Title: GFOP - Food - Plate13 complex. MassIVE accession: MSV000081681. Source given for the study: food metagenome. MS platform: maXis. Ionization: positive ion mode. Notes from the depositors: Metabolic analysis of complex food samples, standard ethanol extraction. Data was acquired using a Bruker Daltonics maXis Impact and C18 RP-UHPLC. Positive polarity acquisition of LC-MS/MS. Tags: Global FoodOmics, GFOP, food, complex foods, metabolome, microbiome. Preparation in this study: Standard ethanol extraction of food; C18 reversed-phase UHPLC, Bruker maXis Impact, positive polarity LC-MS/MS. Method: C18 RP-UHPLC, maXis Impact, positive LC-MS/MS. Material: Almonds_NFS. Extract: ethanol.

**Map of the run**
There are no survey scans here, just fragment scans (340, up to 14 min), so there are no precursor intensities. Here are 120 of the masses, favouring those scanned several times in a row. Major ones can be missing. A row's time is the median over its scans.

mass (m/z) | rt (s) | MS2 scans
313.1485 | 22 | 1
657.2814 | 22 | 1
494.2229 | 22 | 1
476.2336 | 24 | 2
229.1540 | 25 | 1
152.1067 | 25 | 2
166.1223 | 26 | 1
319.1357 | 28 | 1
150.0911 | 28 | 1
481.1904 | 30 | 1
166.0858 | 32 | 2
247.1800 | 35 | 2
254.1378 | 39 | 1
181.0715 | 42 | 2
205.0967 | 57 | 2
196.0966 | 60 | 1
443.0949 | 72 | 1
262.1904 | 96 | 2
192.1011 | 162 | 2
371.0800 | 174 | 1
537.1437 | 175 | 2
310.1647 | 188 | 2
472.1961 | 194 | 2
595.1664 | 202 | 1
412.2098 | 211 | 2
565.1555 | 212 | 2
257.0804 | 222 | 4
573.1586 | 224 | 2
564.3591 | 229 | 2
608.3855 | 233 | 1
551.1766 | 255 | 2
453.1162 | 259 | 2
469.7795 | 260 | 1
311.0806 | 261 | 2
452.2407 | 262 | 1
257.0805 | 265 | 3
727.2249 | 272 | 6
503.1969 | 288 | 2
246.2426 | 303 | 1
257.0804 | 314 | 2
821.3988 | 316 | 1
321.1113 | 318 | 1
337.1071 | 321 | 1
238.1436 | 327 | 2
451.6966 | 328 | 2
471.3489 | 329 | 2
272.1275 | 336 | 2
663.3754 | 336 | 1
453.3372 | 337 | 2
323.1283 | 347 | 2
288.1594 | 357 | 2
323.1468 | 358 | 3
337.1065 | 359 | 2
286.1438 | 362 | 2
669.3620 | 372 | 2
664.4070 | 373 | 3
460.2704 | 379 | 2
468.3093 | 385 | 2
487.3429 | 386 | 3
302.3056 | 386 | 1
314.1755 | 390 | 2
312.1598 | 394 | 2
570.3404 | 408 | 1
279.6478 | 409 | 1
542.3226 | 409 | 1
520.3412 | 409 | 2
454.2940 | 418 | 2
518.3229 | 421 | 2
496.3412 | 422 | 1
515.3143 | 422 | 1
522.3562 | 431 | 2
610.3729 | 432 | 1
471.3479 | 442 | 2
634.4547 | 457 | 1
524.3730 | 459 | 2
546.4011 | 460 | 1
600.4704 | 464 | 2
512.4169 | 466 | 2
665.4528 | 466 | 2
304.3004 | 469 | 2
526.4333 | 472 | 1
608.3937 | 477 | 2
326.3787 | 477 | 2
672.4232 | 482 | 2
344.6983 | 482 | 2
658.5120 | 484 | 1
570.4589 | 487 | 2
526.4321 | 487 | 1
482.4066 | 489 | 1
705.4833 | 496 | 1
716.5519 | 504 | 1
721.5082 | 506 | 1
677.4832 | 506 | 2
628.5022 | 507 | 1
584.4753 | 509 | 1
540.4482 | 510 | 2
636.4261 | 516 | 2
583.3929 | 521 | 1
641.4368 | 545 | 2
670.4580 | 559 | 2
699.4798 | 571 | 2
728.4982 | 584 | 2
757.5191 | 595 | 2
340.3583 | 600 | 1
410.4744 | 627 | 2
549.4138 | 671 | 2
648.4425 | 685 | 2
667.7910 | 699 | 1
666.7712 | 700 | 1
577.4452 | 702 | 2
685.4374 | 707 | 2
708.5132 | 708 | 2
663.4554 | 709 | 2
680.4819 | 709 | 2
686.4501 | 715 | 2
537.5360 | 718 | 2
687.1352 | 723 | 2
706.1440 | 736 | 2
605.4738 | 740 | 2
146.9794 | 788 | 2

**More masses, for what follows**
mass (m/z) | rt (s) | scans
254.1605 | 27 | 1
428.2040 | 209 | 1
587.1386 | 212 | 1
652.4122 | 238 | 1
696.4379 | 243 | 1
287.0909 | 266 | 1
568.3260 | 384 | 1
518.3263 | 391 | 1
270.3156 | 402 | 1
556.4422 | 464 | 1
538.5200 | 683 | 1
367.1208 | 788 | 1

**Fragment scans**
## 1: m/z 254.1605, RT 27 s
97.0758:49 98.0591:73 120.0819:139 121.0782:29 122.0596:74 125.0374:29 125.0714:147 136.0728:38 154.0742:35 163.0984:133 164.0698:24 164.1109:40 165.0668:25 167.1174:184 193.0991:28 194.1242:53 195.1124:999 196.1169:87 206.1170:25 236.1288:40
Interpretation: [M+H]+ of C11H19N5O2; a weak lead is Verpacamide A, NC(N)=NCCCC1NC(=O)C2CCCN2C1=O or something close to it. Likely class: Carboxylic acids and derivatives.
Fragment ions:
195.1124 C10H15N2O2+
167.1174 C9H15N2O+
163.0984 C8H11N4+
125.0714 C6H9N2O+
122.0596 C7H8NO+
120.0819 C8H10N+
98.0591 C5H8NO+
97.0758 C5H9N2+

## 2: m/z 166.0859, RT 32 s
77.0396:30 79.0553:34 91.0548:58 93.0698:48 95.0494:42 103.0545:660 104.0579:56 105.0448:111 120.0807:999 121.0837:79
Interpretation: Level 2: Phenylalanine | C9H11NO2 | [M+H]+ | NC(Cc1ccccc1)C(=O)O. (Organic acids and derivatives > Carboxylic acids and derivatives).
Fragment ions:
120.0807 C8H10N+ phenylalanine immonium
103.0545 C8H7+
95.0494 C6H7O+
93.0698 C7H9+
91.0548 C7H7+ benzyl/tropylium
79.0553 C6H7+

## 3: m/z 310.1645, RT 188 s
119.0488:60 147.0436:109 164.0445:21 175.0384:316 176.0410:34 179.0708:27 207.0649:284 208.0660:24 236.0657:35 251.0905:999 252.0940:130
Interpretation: [M]+ of Sinapine (C16H24NO5); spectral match. COc1cc(C=CC(=O)OCC[N+](C)(C)C)cc(OC)c1O. Belongs to Cinnamic acids and derivatives.
Fragment ions:
251.0905 C13H15O5+
207.0649 C11H11O4+
179.0708 C10H11O3+
147.0436 C9H7O2+ coumaroyl acylium
119.0488 C8H7O+

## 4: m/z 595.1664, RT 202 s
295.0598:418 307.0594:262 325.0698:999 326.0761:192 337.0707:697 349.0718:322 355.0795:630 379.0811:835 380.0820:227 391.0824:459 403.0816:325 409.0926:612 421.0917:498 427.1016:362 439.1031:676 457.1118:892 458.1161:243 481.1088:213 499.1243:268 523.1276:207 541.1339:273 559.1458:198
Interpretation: Putatively Vicenin 2 (C27H30O15, [M+H]+): O=c1cc(-c2ccc(O)cc2)oc2c(C3OC(CO)C(O)C(O)C3O)c(O)c(C3OC(CO)C(O)C(O)C3O)c(O)c12 Alternative with the same formula: 5,7-dihydroxy-3-(4-hydroxyphenyl)-6,8-bis[3,4,5-trihydroxy-6-(hydroxymethyl)oxan-2-yl]chromen-4-one (O=c1c(-c2ccc(O)cc2)coc2c(C3OC(CO)C(O)C(O)C3O)c(O)c(C3OC(CO)C(O)C(O)C3O)c(O)c12).
Fragment ions:
559.1458 C27H27O13+
541.1339 C27H25O12+
523.1276 C27H23O11+
499.1243 C25H23O11+
481.1088 C25H21O10+
457.1118 C23H21O10+
427.1016 C22H19O9+
355.0795 C19H15O7+
337.0707 C19H13O6+
325.0698 C18H13O6+
307.0594 C18H11O5+
295.0598 C17H11O5+

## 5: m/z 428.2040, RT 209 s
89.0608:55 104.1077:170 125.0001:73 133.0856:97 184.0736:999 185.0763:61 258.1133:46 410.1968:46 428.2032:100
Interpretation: Likely the lipid LPC 9:1;O2 (C17H34NO9P, [M+H]+).
Fragment ions:
428.2032 C17H35NO9P+ (precursor)
410.1968 C17H33NO8P+
184.0736 C5H15NO4P+
133.0856 C6H13O3+
125.0001 C2H6O4P+
104.1077 C5H14NO+
89.0608 C4H9O2+

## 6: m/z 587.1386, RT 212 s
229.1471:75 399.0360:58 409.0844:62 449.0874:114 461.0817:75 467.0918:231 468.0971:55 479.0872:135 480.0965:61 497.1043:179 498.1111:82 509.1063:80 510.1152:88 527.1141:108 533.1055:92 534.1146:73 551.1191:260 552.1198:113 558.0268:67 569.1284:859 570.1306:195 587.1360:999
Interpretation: Likely Schaftoside, O=c1cc(-c2ccc(O)cc2)oc2c(C3OCC(O)C(O)C3O)c(O)c(C3OC(CO)C(O)C(O)C3O)c(O)c12 or a close isomer (C26H28O14, [M+Na]+). Likely class: Flavonoids.
Possible structures for C26H28O14 [M+Na]+ (probability):
Schaftoside, O=c1cc(-c2ccc(O)cc2)oc2c(C3OCC(O)C(O)C3O)c(O)c(C3OC(CO)C(O)C(O)C3O)c(O)c12 0.37
Isoschaftoside, O=c1cc(-c2ccc(O)cc2)oc2c(C3OC(CO)C(O)C(O)C3O)c(O)c(C3OCC(O)C(O)C3O)c(O)c12 0.15
Apigenin 6-C-glucoside 8-C-arabinoside, O=c1cc(-c2ccc(O)cc2)oc2c(C3OC(CO)C(O)C3O)c(O)c(C3OC(CO)C(O)C(O)C3O)c(O)c12 0.11
COc1ccc(-c2cc(=O)c3c(O)c(C4OCC(O)C(O)C4O)c(O)c(C4OCC(O)C(O)C4O)c3o2)cc1O 0.05
O=c1cc(-c2ccc(O)cc2)oc2c(C3OC(CO)C(O)C(O)C3O)c(O)c(C3OC(CO)C(O)C3O)c(O)c12 0.03
not listed 0.29
Fragment ions:
587.1360 C26H28NaO14+ (precursor)
569.1284 C26H26NaO13+
527.1141 C24H24NaO12+
467.0918 C22H20NaO10+
399.0360 C19H11O10+

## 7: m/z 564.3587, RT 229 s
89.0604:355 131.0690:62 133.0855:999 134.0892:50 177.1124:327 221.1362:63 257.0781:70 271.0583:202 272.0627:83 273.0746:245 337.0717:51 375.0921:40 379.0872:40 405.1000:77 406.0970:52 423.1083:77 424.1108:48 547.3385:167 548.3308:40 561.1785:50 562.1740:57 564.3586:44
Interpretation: [M+NH4]+ of C24H50O13; best candidate, uncertain: dodecaethylene glycol, OCCOCCOCCOCCOCCOCCOCCOCCOCCOCCOCCOCCO. Likely class: Organooxygen compounds.
Possible structures for C24H50O13 [M+NH4]+ (probability):
dodecaethylene glycol, OCCOCCOCCOCCOCCOCCOCCOCCOCCOCCOCCOCCO 0.70
OCCOCCOCCOCCOCCOCCCCOCCOCCOCCOCCOCCOO 0.04
not listed 0.26
Fragment ions:
564.3586 C24H54NO13+ (precursor)
548.3308 C23H50NO13+
177.1124 C8H17O4+
133.0855 C6H13O3+
131.0690 C6H11O3+
89.0604 C4H9O2+

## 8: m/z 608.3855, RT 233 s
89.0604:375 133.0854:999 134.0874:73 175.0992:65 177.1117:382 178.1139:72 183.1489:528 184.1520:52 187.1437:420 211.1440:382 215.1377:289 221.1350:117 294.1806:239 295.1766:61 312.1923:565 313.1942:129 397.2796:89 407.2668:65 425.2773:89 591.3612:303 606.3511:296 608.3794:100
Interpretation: Best structure, with high confidence: HO-PEG13-OH, OCCOCCOCCOCCOCCOCCOCCOCCOCCOCCOCCOCCOCCO (C26H54O14, [M+NH4]+). Likely class: Organooxygen compounds.
Possible structures for C26H54O14 [M+NH4]+ (probability):
HO-PEG13-OH, OCCOCCOCCOCCOCCOCCOCCOCCOCCOCCOCCOCCOCCO 1.00
not listed 0.00
Fragment ions:
608.3794 C26H58NO14+ (precursor)
591.3612 C26H55O14+
397.2796 C19H41O8+
295.1766 C13H27O7+
177.1117 C8H17O4+
133.0854 C6H13O3+
89.0604 C4H9O2+

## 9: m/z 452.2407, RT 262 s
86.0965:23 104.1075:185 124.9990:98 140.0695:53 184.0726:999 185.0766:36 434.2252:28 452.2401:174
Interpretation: Tentatively the lipid LPC 12:2;O (C20H38NO8P, [M+H]+).
Fragment ions:
452.2401 C20H39NO8P+ (precursor)
184.0726 C5H15NO4P+
140.0695 C7H10NO2+
124.9990 C2H6O4P+
104.1075 C5H14NO+

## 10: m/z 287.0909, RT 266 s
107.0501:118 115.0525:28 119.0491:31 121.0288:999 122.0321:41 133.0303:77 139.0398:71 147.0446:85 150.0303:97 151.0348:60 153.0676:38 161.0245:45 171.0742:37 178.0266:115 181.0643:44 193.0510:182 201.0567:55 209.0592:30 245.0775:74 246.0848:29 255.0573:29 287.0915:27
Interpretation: Level 2: licochalcone B | C16H14O5 | [M+H]+ | c1(C(=O)C=Cc2ccc(O)c(O)c2OC)ccc(O)cc1. Compound class: Linear 1,3-diarylpropanoids.
Fragment ions:
287.0915 C16H15O5+ (precursor)
209.0592 C14H9O2+
193.0510 C10H9O4+
181.0643 C13H9O+
161.0245 C9H5O3+
147.0446 C9H7O2+ coumaroyl acylium
139.0398 C7H7O3+
121.0288 C7H5O2+
119.0491 C8H7O+
107.0501 C7H7O+

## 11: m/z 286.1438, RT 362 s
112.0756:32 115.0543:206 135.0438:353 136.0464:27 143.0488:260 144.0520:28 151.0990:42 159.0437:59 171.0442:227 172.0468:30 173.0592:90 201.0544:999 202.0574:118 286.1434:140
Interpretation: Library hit: Piperine; C17H19NO3; [M+H]+; O=C(C=CC=Cc1ccc2c(c1)OCO2)N1CCCCC1.
Fragment ions:
286.1434 C17H20NO3+ (precursor)
201.0544 C12H9O3+
173.0592 C11H9O2+
171.0442 C11H7O2+
159.0437 C10H7O2+
143.0488 C10H7O+
135.0438 C8H7O2+
115.0543 C9H7+
112.0756 C6H10NO+

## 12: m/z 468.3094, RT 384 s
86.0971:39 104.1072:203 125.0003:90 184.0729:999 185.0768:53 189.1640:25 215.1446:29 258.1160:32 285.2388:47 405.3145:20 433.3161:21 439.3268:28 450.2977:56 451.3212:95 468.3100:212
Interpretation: lysophosphatidylcholine; LPC 14:0; C22H46NO7P; [M+H]+. Branching and the place of the chain on the backbone are not determined.
Fragment ions:
468.3100 C22H47NO7P+ (precursor)
450.2977 C22H45NO6P+
184.0729 C5H15NO4P+
125.0003 C2H6O4P+
104.1072 C5H14NO+

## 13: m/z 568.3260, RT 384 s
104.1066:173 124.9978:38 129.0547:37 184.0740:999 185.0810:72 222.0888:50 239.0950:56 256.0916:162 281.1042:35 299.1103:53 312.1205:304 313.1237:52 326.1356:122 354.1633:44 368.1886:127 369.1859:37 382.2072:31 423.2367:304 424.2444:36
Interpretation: Tentatively the lipid PC 18:1;O2 (C26H50NO10P, [M+H]+).
Fragment ions:
423.2367 C23H35O7+
326.1356 C12H25NO7P+
299.1103 C14H19O7+
222.0888 C8H17NO4P+
185.0810 C9H13O4+
104.1066 C5H14NO+

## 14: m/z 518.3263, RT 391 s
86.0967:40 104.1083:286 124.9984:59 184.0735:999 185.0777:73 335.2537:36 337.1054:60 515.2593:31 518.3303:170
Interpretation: Fragments are those of a lysophosphatidylcholine. Mass fits LPC 18:3, C26H48NO7P, as [M+H]+.
Fragment ions:
184.0735 C5H15NO4P+
124.9984 C2H6O4P+
104.1083 C5H14NO+

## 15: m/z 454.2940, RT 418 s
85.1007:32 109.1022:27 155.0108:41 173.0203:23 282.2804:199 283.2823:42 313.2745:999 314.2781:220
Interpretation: LPE 16:0, C21H44NO7P, [M+H]+; lysophosphatidylethanolamine by its class-specific fragments.
Fragment ions:
313.2745 C19H37O3+
282.2804 C18H36NO+
155.0108 C3H8O5P+

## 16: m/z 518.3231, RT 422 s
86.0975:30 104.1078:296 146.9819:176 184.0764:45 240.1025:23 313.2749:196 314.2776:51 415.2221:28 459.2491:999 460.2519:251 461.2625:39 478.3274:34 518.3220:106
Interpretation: Level 3: C24H50NO7P | [M+Na]+ | LPC 16:0 or isomer.
Fragment ions:
518.3220 C24H50NNaO7P+ (precursor)
459.2491 C21H41NaO7P+
415.2221 C19H37NaO6P+
313.2749 C19H37O3+
146.9819 C2H5NaO4P+
104.1078 C5H14NO+
86.0975 C5H12N+

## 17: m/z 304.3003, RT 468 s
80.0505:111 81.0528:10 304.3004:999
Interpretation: [M]+ of C21H38N: Cetylpyridinium, CCCCCCCCCCCCCCCC[n+]1ccccc1, or an isomer much like it. Likely class: Pyridines and derivatives.
Fragment ions:
304.3004 C21H38N+ (precursor)
80.0505 C5H6N+

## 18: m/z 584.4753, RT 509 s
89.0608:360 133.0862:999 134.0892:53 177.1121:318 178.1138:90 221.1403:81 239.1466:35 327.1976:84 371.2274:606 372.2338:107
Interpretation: [M+NH4]+ of C30H62O9; a weak lead is CCCCCCCCCCCCCCOCCOCCOCCOCCOCCOCCOCCOCCO or something close to it. Likely class: Organooxygen compounds.
Fragment ions:
371.2274 C16H35O9+
177.1121 C8H17O4+
133.0862 C6H13O3+
89.0608 C4H9O2+

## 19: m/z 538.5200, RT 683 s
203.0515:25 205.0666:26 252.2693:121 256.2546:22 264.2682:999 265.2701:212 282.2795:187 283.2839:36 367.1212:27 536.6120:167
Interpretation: [M+H]+ of Cer 18:1;O2/16:0, C34H67NO3 (rule-based lipid annotation).
Fragment ions:
282.2795 C18H36NO+
264.2682 C18H34N+
252.2693 C17H34N+

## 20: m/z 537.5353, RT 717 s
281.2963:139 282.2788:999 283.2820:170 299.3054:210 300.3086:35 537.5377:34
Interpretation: [M+H]+ of C34H68N2O2; a weak lead is N-[2-(hexadecanoylamino)ethyl]hexadecanamide, CCCCCCCCCCCCCCCC(=O)NCCNC(=O)CCCCCCCCCCCCCCC or something close to it.
Fragment ions:
537.5377 C34H69N2O2+ (precursor)
299.3054 C18H39N2O+
282.2788 C18H36NO+
281.2963 C18H37N2+

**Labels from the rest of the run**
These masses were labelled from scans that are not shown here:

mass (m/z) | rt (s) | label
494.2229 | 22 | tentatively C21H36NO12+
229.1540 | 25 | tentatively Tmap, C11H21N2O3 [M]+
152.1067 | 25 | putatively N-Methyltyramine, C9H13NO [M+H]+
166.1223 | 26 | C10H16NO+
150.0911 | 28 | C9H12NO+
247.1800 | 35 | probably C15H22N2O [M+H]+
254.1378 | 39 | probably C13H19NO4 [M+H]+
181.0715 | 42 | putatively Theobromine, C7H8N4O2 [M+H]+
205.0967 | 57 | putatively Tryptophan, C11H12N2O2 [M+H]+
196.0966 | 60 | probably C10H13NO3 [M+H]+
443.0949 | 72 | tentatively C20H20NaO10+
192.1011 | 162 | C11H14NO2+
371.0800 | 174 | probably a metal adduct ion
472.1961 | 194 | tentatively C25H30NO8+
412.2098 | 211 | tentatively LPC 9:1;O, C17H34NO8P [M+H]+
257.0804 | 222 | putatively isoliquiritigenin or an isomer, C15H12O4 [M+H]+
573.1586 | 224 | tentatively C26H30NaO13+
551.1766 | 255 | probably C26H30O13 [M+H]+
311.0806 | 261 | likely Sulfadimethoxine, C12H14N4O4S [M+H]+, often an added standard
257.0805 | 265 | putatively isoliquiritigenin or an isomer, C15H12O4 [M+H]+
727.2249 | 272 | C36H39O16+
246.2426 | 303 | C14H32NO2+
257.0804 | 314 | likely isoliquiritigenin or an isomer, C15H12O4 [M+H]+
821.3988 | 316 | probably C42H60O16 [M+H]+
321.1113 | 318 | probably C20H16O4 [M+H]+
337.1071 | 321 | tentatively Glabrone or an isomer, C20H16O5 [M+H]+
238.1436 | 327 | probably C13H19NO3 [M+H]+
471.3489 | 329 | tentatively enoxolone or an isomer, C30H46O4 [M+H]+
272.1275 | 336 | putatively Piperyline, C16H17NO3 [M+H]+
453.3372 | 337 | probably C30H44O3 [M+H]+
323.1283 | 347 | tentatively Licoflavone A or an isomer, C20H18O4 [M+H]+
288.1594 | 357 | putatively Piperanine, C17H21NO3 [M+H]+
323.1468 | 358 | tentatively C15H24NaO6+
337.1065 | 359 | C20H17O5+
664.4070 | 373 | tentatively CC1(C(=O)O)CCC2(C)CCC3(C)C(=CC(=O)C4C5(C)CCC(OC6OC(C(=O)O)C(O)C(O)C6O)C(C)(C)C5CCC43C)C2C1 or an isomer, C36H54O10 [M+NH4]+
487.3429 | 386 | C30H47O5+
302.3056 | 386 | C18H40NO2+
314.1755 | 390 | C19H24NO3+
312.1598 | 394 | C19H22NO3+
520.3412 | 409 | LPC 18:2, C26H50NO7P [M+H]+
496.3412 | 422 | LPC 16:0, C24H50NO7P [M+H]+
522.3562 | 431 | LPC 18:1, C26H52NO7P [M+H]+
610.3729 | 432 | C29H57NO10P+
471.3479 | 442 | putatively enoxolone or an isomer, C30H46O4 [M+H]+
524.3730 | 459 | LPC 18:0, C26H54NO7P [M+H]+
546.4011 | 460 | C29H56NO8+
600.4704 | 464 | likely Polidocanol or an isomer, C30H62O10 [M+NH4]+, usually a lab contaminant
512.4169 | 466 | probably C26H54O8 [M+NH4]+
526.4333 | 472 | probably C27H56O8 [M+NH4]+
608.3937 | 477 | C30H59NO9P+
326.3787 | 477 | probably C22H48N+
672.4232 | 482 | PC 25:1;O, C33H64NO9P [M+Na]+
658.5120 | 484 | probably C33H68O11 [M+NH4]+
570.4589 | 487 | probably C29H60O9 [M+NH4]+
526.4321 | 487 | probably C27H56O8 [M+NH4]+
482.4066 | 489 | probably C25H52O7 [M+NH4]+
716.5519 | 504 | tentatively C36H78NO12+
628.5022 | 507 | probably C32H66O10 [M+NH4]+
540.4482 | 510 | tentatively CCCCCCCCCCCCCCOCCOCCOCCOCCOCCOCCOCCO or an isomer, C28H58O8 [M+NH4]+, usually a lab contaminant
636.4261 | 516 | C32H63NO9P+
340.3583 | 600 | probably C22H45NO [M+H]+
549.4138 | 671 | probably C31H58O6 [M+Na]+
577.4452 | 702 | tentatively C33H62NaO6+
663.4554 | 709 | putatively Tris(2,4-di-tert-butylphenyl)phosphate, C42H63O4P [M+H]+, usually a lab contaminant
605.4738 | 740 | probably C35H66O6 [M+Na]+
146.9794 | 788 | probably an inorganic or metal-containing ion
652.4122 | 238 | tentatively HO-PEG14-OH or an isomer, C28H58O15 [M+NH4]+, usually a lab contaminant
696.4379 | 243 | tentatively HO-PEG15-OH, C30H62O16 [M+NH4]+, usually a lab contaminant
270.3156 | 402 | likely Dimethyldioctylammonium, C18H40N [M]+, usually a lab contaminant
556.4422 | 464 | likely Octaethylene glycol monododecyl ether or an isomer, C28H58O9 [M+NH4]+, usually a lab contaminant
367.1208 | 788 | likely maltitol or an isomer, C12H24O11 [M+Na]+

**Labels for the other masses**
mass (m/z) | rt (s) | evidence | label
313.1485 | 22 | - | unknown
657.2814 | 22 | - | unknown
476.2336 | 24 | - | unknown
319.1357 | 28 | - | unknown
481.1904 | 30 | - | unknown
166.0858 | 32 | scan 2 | putatively Phenylalanine, C9H11NO2 [M+H]+
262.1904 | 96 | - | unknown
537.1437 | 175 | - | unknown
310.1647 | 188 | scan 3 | putatively Sinapine, C16H24NO5 [M]+
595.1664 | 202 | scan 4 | putatively Vicenin 2 or an isomer, C27H30O15 [M+H]+
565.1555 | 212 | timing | probably [M+H]+ of the molecule that gives 587.1386 (likely Schaftoside or an isomer)
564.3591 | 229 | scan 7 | tentatively dodecaethylene glycol, C24H50O13 [M+NH4]+, usually a lab contaminant
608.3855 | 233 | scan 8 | HO-PEG13-OH, C26H54O14 [M+NH4]+, usually a lab contaminant
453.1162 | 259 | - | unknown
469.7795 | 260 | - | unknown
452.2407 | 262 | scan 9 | tentatively LPC 12:2;O, C20H38NO8P [M+H]+
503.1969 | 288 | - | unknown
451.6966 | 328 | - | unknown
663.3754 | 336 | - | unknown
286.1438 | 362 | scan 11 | putatively Piperine, C17H19NO3 [M+H]+
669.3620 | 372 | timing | probably [M+Na]+ of the molecule that gives 664.4070 (C36H54O10)
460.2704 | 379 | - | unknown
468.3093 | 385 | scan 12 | LPC 14:0, C22H46NO7P [M+H]+
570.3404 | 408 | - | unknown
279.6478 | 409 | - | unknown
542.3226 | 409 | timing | probably [M+Na]+ of the molecule that gives 520.3412 (LPC 18:2)
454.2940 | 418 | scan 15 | LPE 16:0, C21H44NO7P [M+H]+
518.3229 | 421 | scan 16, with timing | probably [M+Na]+ of the molecule that gives 496.3412 (LPC 16:0)
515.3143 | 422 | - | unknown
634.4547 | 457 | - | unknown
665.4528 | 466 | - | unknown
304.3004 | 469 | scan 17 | Cetylpyridinium or an isomer, C21H38N [M]+, usually a lab contaminant
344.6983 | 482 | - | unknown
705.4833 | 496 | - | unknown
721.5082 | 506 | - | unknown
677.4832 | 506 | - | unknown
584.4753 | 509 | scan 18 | tentatively CCCCCCCCCCCCCCOCCOCCOCCOCCOCCOCCOCCOCCO or an isomer, C30H62O9 [M+NH4]+, usually a lab contaminant
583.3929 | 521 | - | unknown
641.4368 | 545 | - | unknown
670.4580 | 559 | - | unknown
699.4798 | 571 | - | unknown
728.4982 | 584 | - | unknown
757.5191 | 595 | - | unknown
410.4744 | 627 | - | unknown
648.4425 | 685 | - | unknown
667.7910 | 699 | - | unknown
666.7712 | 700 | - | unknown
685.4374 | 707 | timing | probably [M+Na]+ of the molecule that gives 663.4554 (putatively Tris(2,4-di-tert-butylphenyl)phosphate), usually a lab contaminant
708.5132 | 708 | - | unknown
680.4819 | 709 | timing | probably [M+NH4]+ of the molecule that gives 663.4554 (putatively Tris(2,4-di-tert-butylphenyl)phosphate), usually a lab contaminant
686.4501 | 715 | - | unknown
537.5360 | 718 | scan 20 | tentatively N-[2-(hexadecanoylamino)ethyl]hexadecanamide or an isomer, C34H68N2O2 [M+H]+, usually a lab contaminant
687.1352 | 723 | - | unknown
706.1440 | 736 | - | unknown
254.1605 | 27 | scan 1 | tentatively Verpacamide A or an isomer, C11H19N5O2 [M+H]+
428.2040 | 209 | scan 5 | likely LPC 9:1;O2, C17H34NO9P [M+H]+
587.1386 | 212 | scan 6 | likely Schaftoside or an isomer, C26H28O14 [M+Na]+
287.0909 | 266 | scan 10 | putatively licochalcone B, C16H14O5 [M+H]+
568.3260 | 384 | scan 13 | tentatively PC 18:1;O2, C26H50NO10P [M+H]+
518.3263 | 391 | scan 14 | LPC 18:3, C26H48NO7P [M+H]+
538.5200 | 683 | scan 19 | Cer 18:1;O2/16:0, C34H67NO3 [M+H]+

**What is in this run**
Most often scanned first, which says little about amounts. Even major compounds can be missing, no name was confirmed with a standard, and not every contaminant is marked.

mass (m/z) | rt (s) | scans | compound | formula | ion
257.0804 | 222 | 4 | putatively isoliquiritigenin or an isomer | C15H12O4 | [M+H]+
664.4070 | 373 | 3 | tentatively CC1(C(=O)O)CCC2(C)CCC3(C)C(=CC(=O)C4C5(C)CCC(OC6OC(C(=O)O)C(O)C(O)C6O)C(C)(C)C5CCC43C)C2C1 or an isomer | C36H54O10 | [M+NH4]+
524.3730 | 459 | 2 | LPC 18:0 | C26H54NO7P | [M+H]+
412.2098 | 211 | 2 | tentatively LPC 9:1;O | C17H34NO8P | [M+H]+
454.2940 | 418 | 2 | LPE 16:0 | C21H44NO7P | [M+H]+
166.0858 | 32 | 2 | putatively Phenylalanine | C9H11NO2 | [M+H]+
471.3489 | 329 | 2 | tentatively enoxolone or an isomer | C30H46O4 | [M+H]+
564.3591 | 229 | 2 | tentatively dodecaethylene glycol, usually a lab contaminant | C24H50O13 | [M+NH4]+
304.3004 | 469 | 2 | Cetylpyridinium or an isomer, usually a lab contaminant | C21H38N | [M]+
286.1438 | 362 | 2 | putatively Piperine | C17H19NO3 | [M+H]+
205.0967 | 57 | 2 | putatively Tryptophan | C11H12N2O2 | [M+H]+
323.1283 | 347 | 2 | tentatively Licoflavone A or an isomer | C20H18O4 | [M+H]+
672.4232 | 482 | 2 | PC 25:1;O | C33H64NO9P | [M+Na]+
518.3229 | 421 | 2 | LPC 16:0 | C24H50NO7P | probably [M+Na]+
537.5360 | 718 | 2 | tentatively N-[2-(hexadecanoylamino)ethyl]hexadecanamide or an isomer, usually a lab contaminant | C34H68N2O2 | [M+H]+
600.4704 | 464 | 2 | likely Polidocanol or an isomer, usually a lab contaminant | C30H62O10 | [M+NH4]+
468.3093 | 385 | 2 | LPC 14:0 | C22H46NO7P | [M+H]+
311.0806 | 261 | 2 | likely Sulfadimethoxine, often an added standard | C12H14N4O4S | [M+H]+
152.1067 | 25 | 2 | putatively N-Methyltyramine | C9H13NO | [M+H]+
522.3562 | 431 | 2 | LPC 18:1 | C26H52NO7P | [M+H]+
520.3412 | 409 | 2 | LPC 18:2 | C26H50NO7P | [M+H]+
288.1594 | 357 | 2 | putatively Piperanine | C17H21NO3 | [M+H]+
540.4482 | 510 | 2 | tentatively CCCCCCCCCCCCCCOCCOCCOCCOCCOCCOCCOCCO or an isomer, usually a lab contaminant | C28H58O8 | [M+NH4]+
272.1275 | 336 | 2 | putatively Piperyline | C16H17NO3 | [M+H]+
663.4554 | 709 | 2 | putatively Tris(2,4-di-tert-butylphenyl)phosphate, usually a lab contaminant | C42H63O4P | [M+H]+
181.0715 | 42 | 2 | putatively Theobromine | C7H8N4O2 | [M+H]+
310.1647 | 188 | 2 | putatively Sinapine | C16H24NO5 | [M]+
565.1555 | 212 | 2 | likely Schaftoside or an isomer | C26H28O14 | probably [M+H]+
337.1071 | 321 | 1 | tentatively Glabrone or an isomer | C20H16O5 | [M+H]+
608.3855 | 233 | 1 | HO-PEG13-OH, usually a lab contaminant | C26H54O14 | [M+NH4]+
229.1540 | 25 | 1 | tentatively Tmap | C11H21N2O3 | [M]+
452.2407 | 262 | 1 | tentatively LPC 12:2;O | C20H38NO8P | [M+H]+
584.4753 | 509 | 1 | tentatively CCCCCCCCCCCCCCOCCOCCOCCOCCOCCOCCOCCOCCO or an isomer, usually a lab contaminant | C30H62O9 | [M+NH4]+
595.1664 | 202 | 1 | putatively Vicenin 2 or an isomer | C27H30O15 | [M+H]+
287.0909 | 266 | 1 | putatively licochalcone B | C16H14O5 | [M+H]+
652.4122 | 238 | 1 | tentatively HO-PEG14-OH or an isomer, usually a lab contaminant | C28H58O15 | [M+NH4]+
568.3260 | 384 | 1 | tentatively PC 18:1;O2 | C26H50NO10P | [M+H]+
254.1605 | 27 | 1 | tentatively Verpacamide A or an isomer | C11H19N5O2 | [M+H]+
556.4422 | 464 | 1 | likely Octaethylene glycol monododecyl ether or an isomer, usually a lab contaminant | C28H58O9 | [M+NH4]+
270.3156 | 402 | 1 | likely Dimethyldioctylammonium, usually a lab contaminant | C18H40N | [M]+
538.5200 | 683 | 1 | Cer 18:1;O2/16:0 | C34H67NO3 | [M+H]+
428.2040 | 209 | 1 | likely LPC 9:1;O2 | C17H34NO9P | [M+H]+
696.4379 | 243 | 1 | tentatively HO-PEG15-OH, usually a lab contaminant | C30H62O16 | [M+NH4]+
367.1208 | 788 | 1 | likely maltitol or an isomer | C12H24O11 | [M+Na]+
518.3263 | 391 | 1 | LPC 18:3 | C26H48NO7P | [M+H]+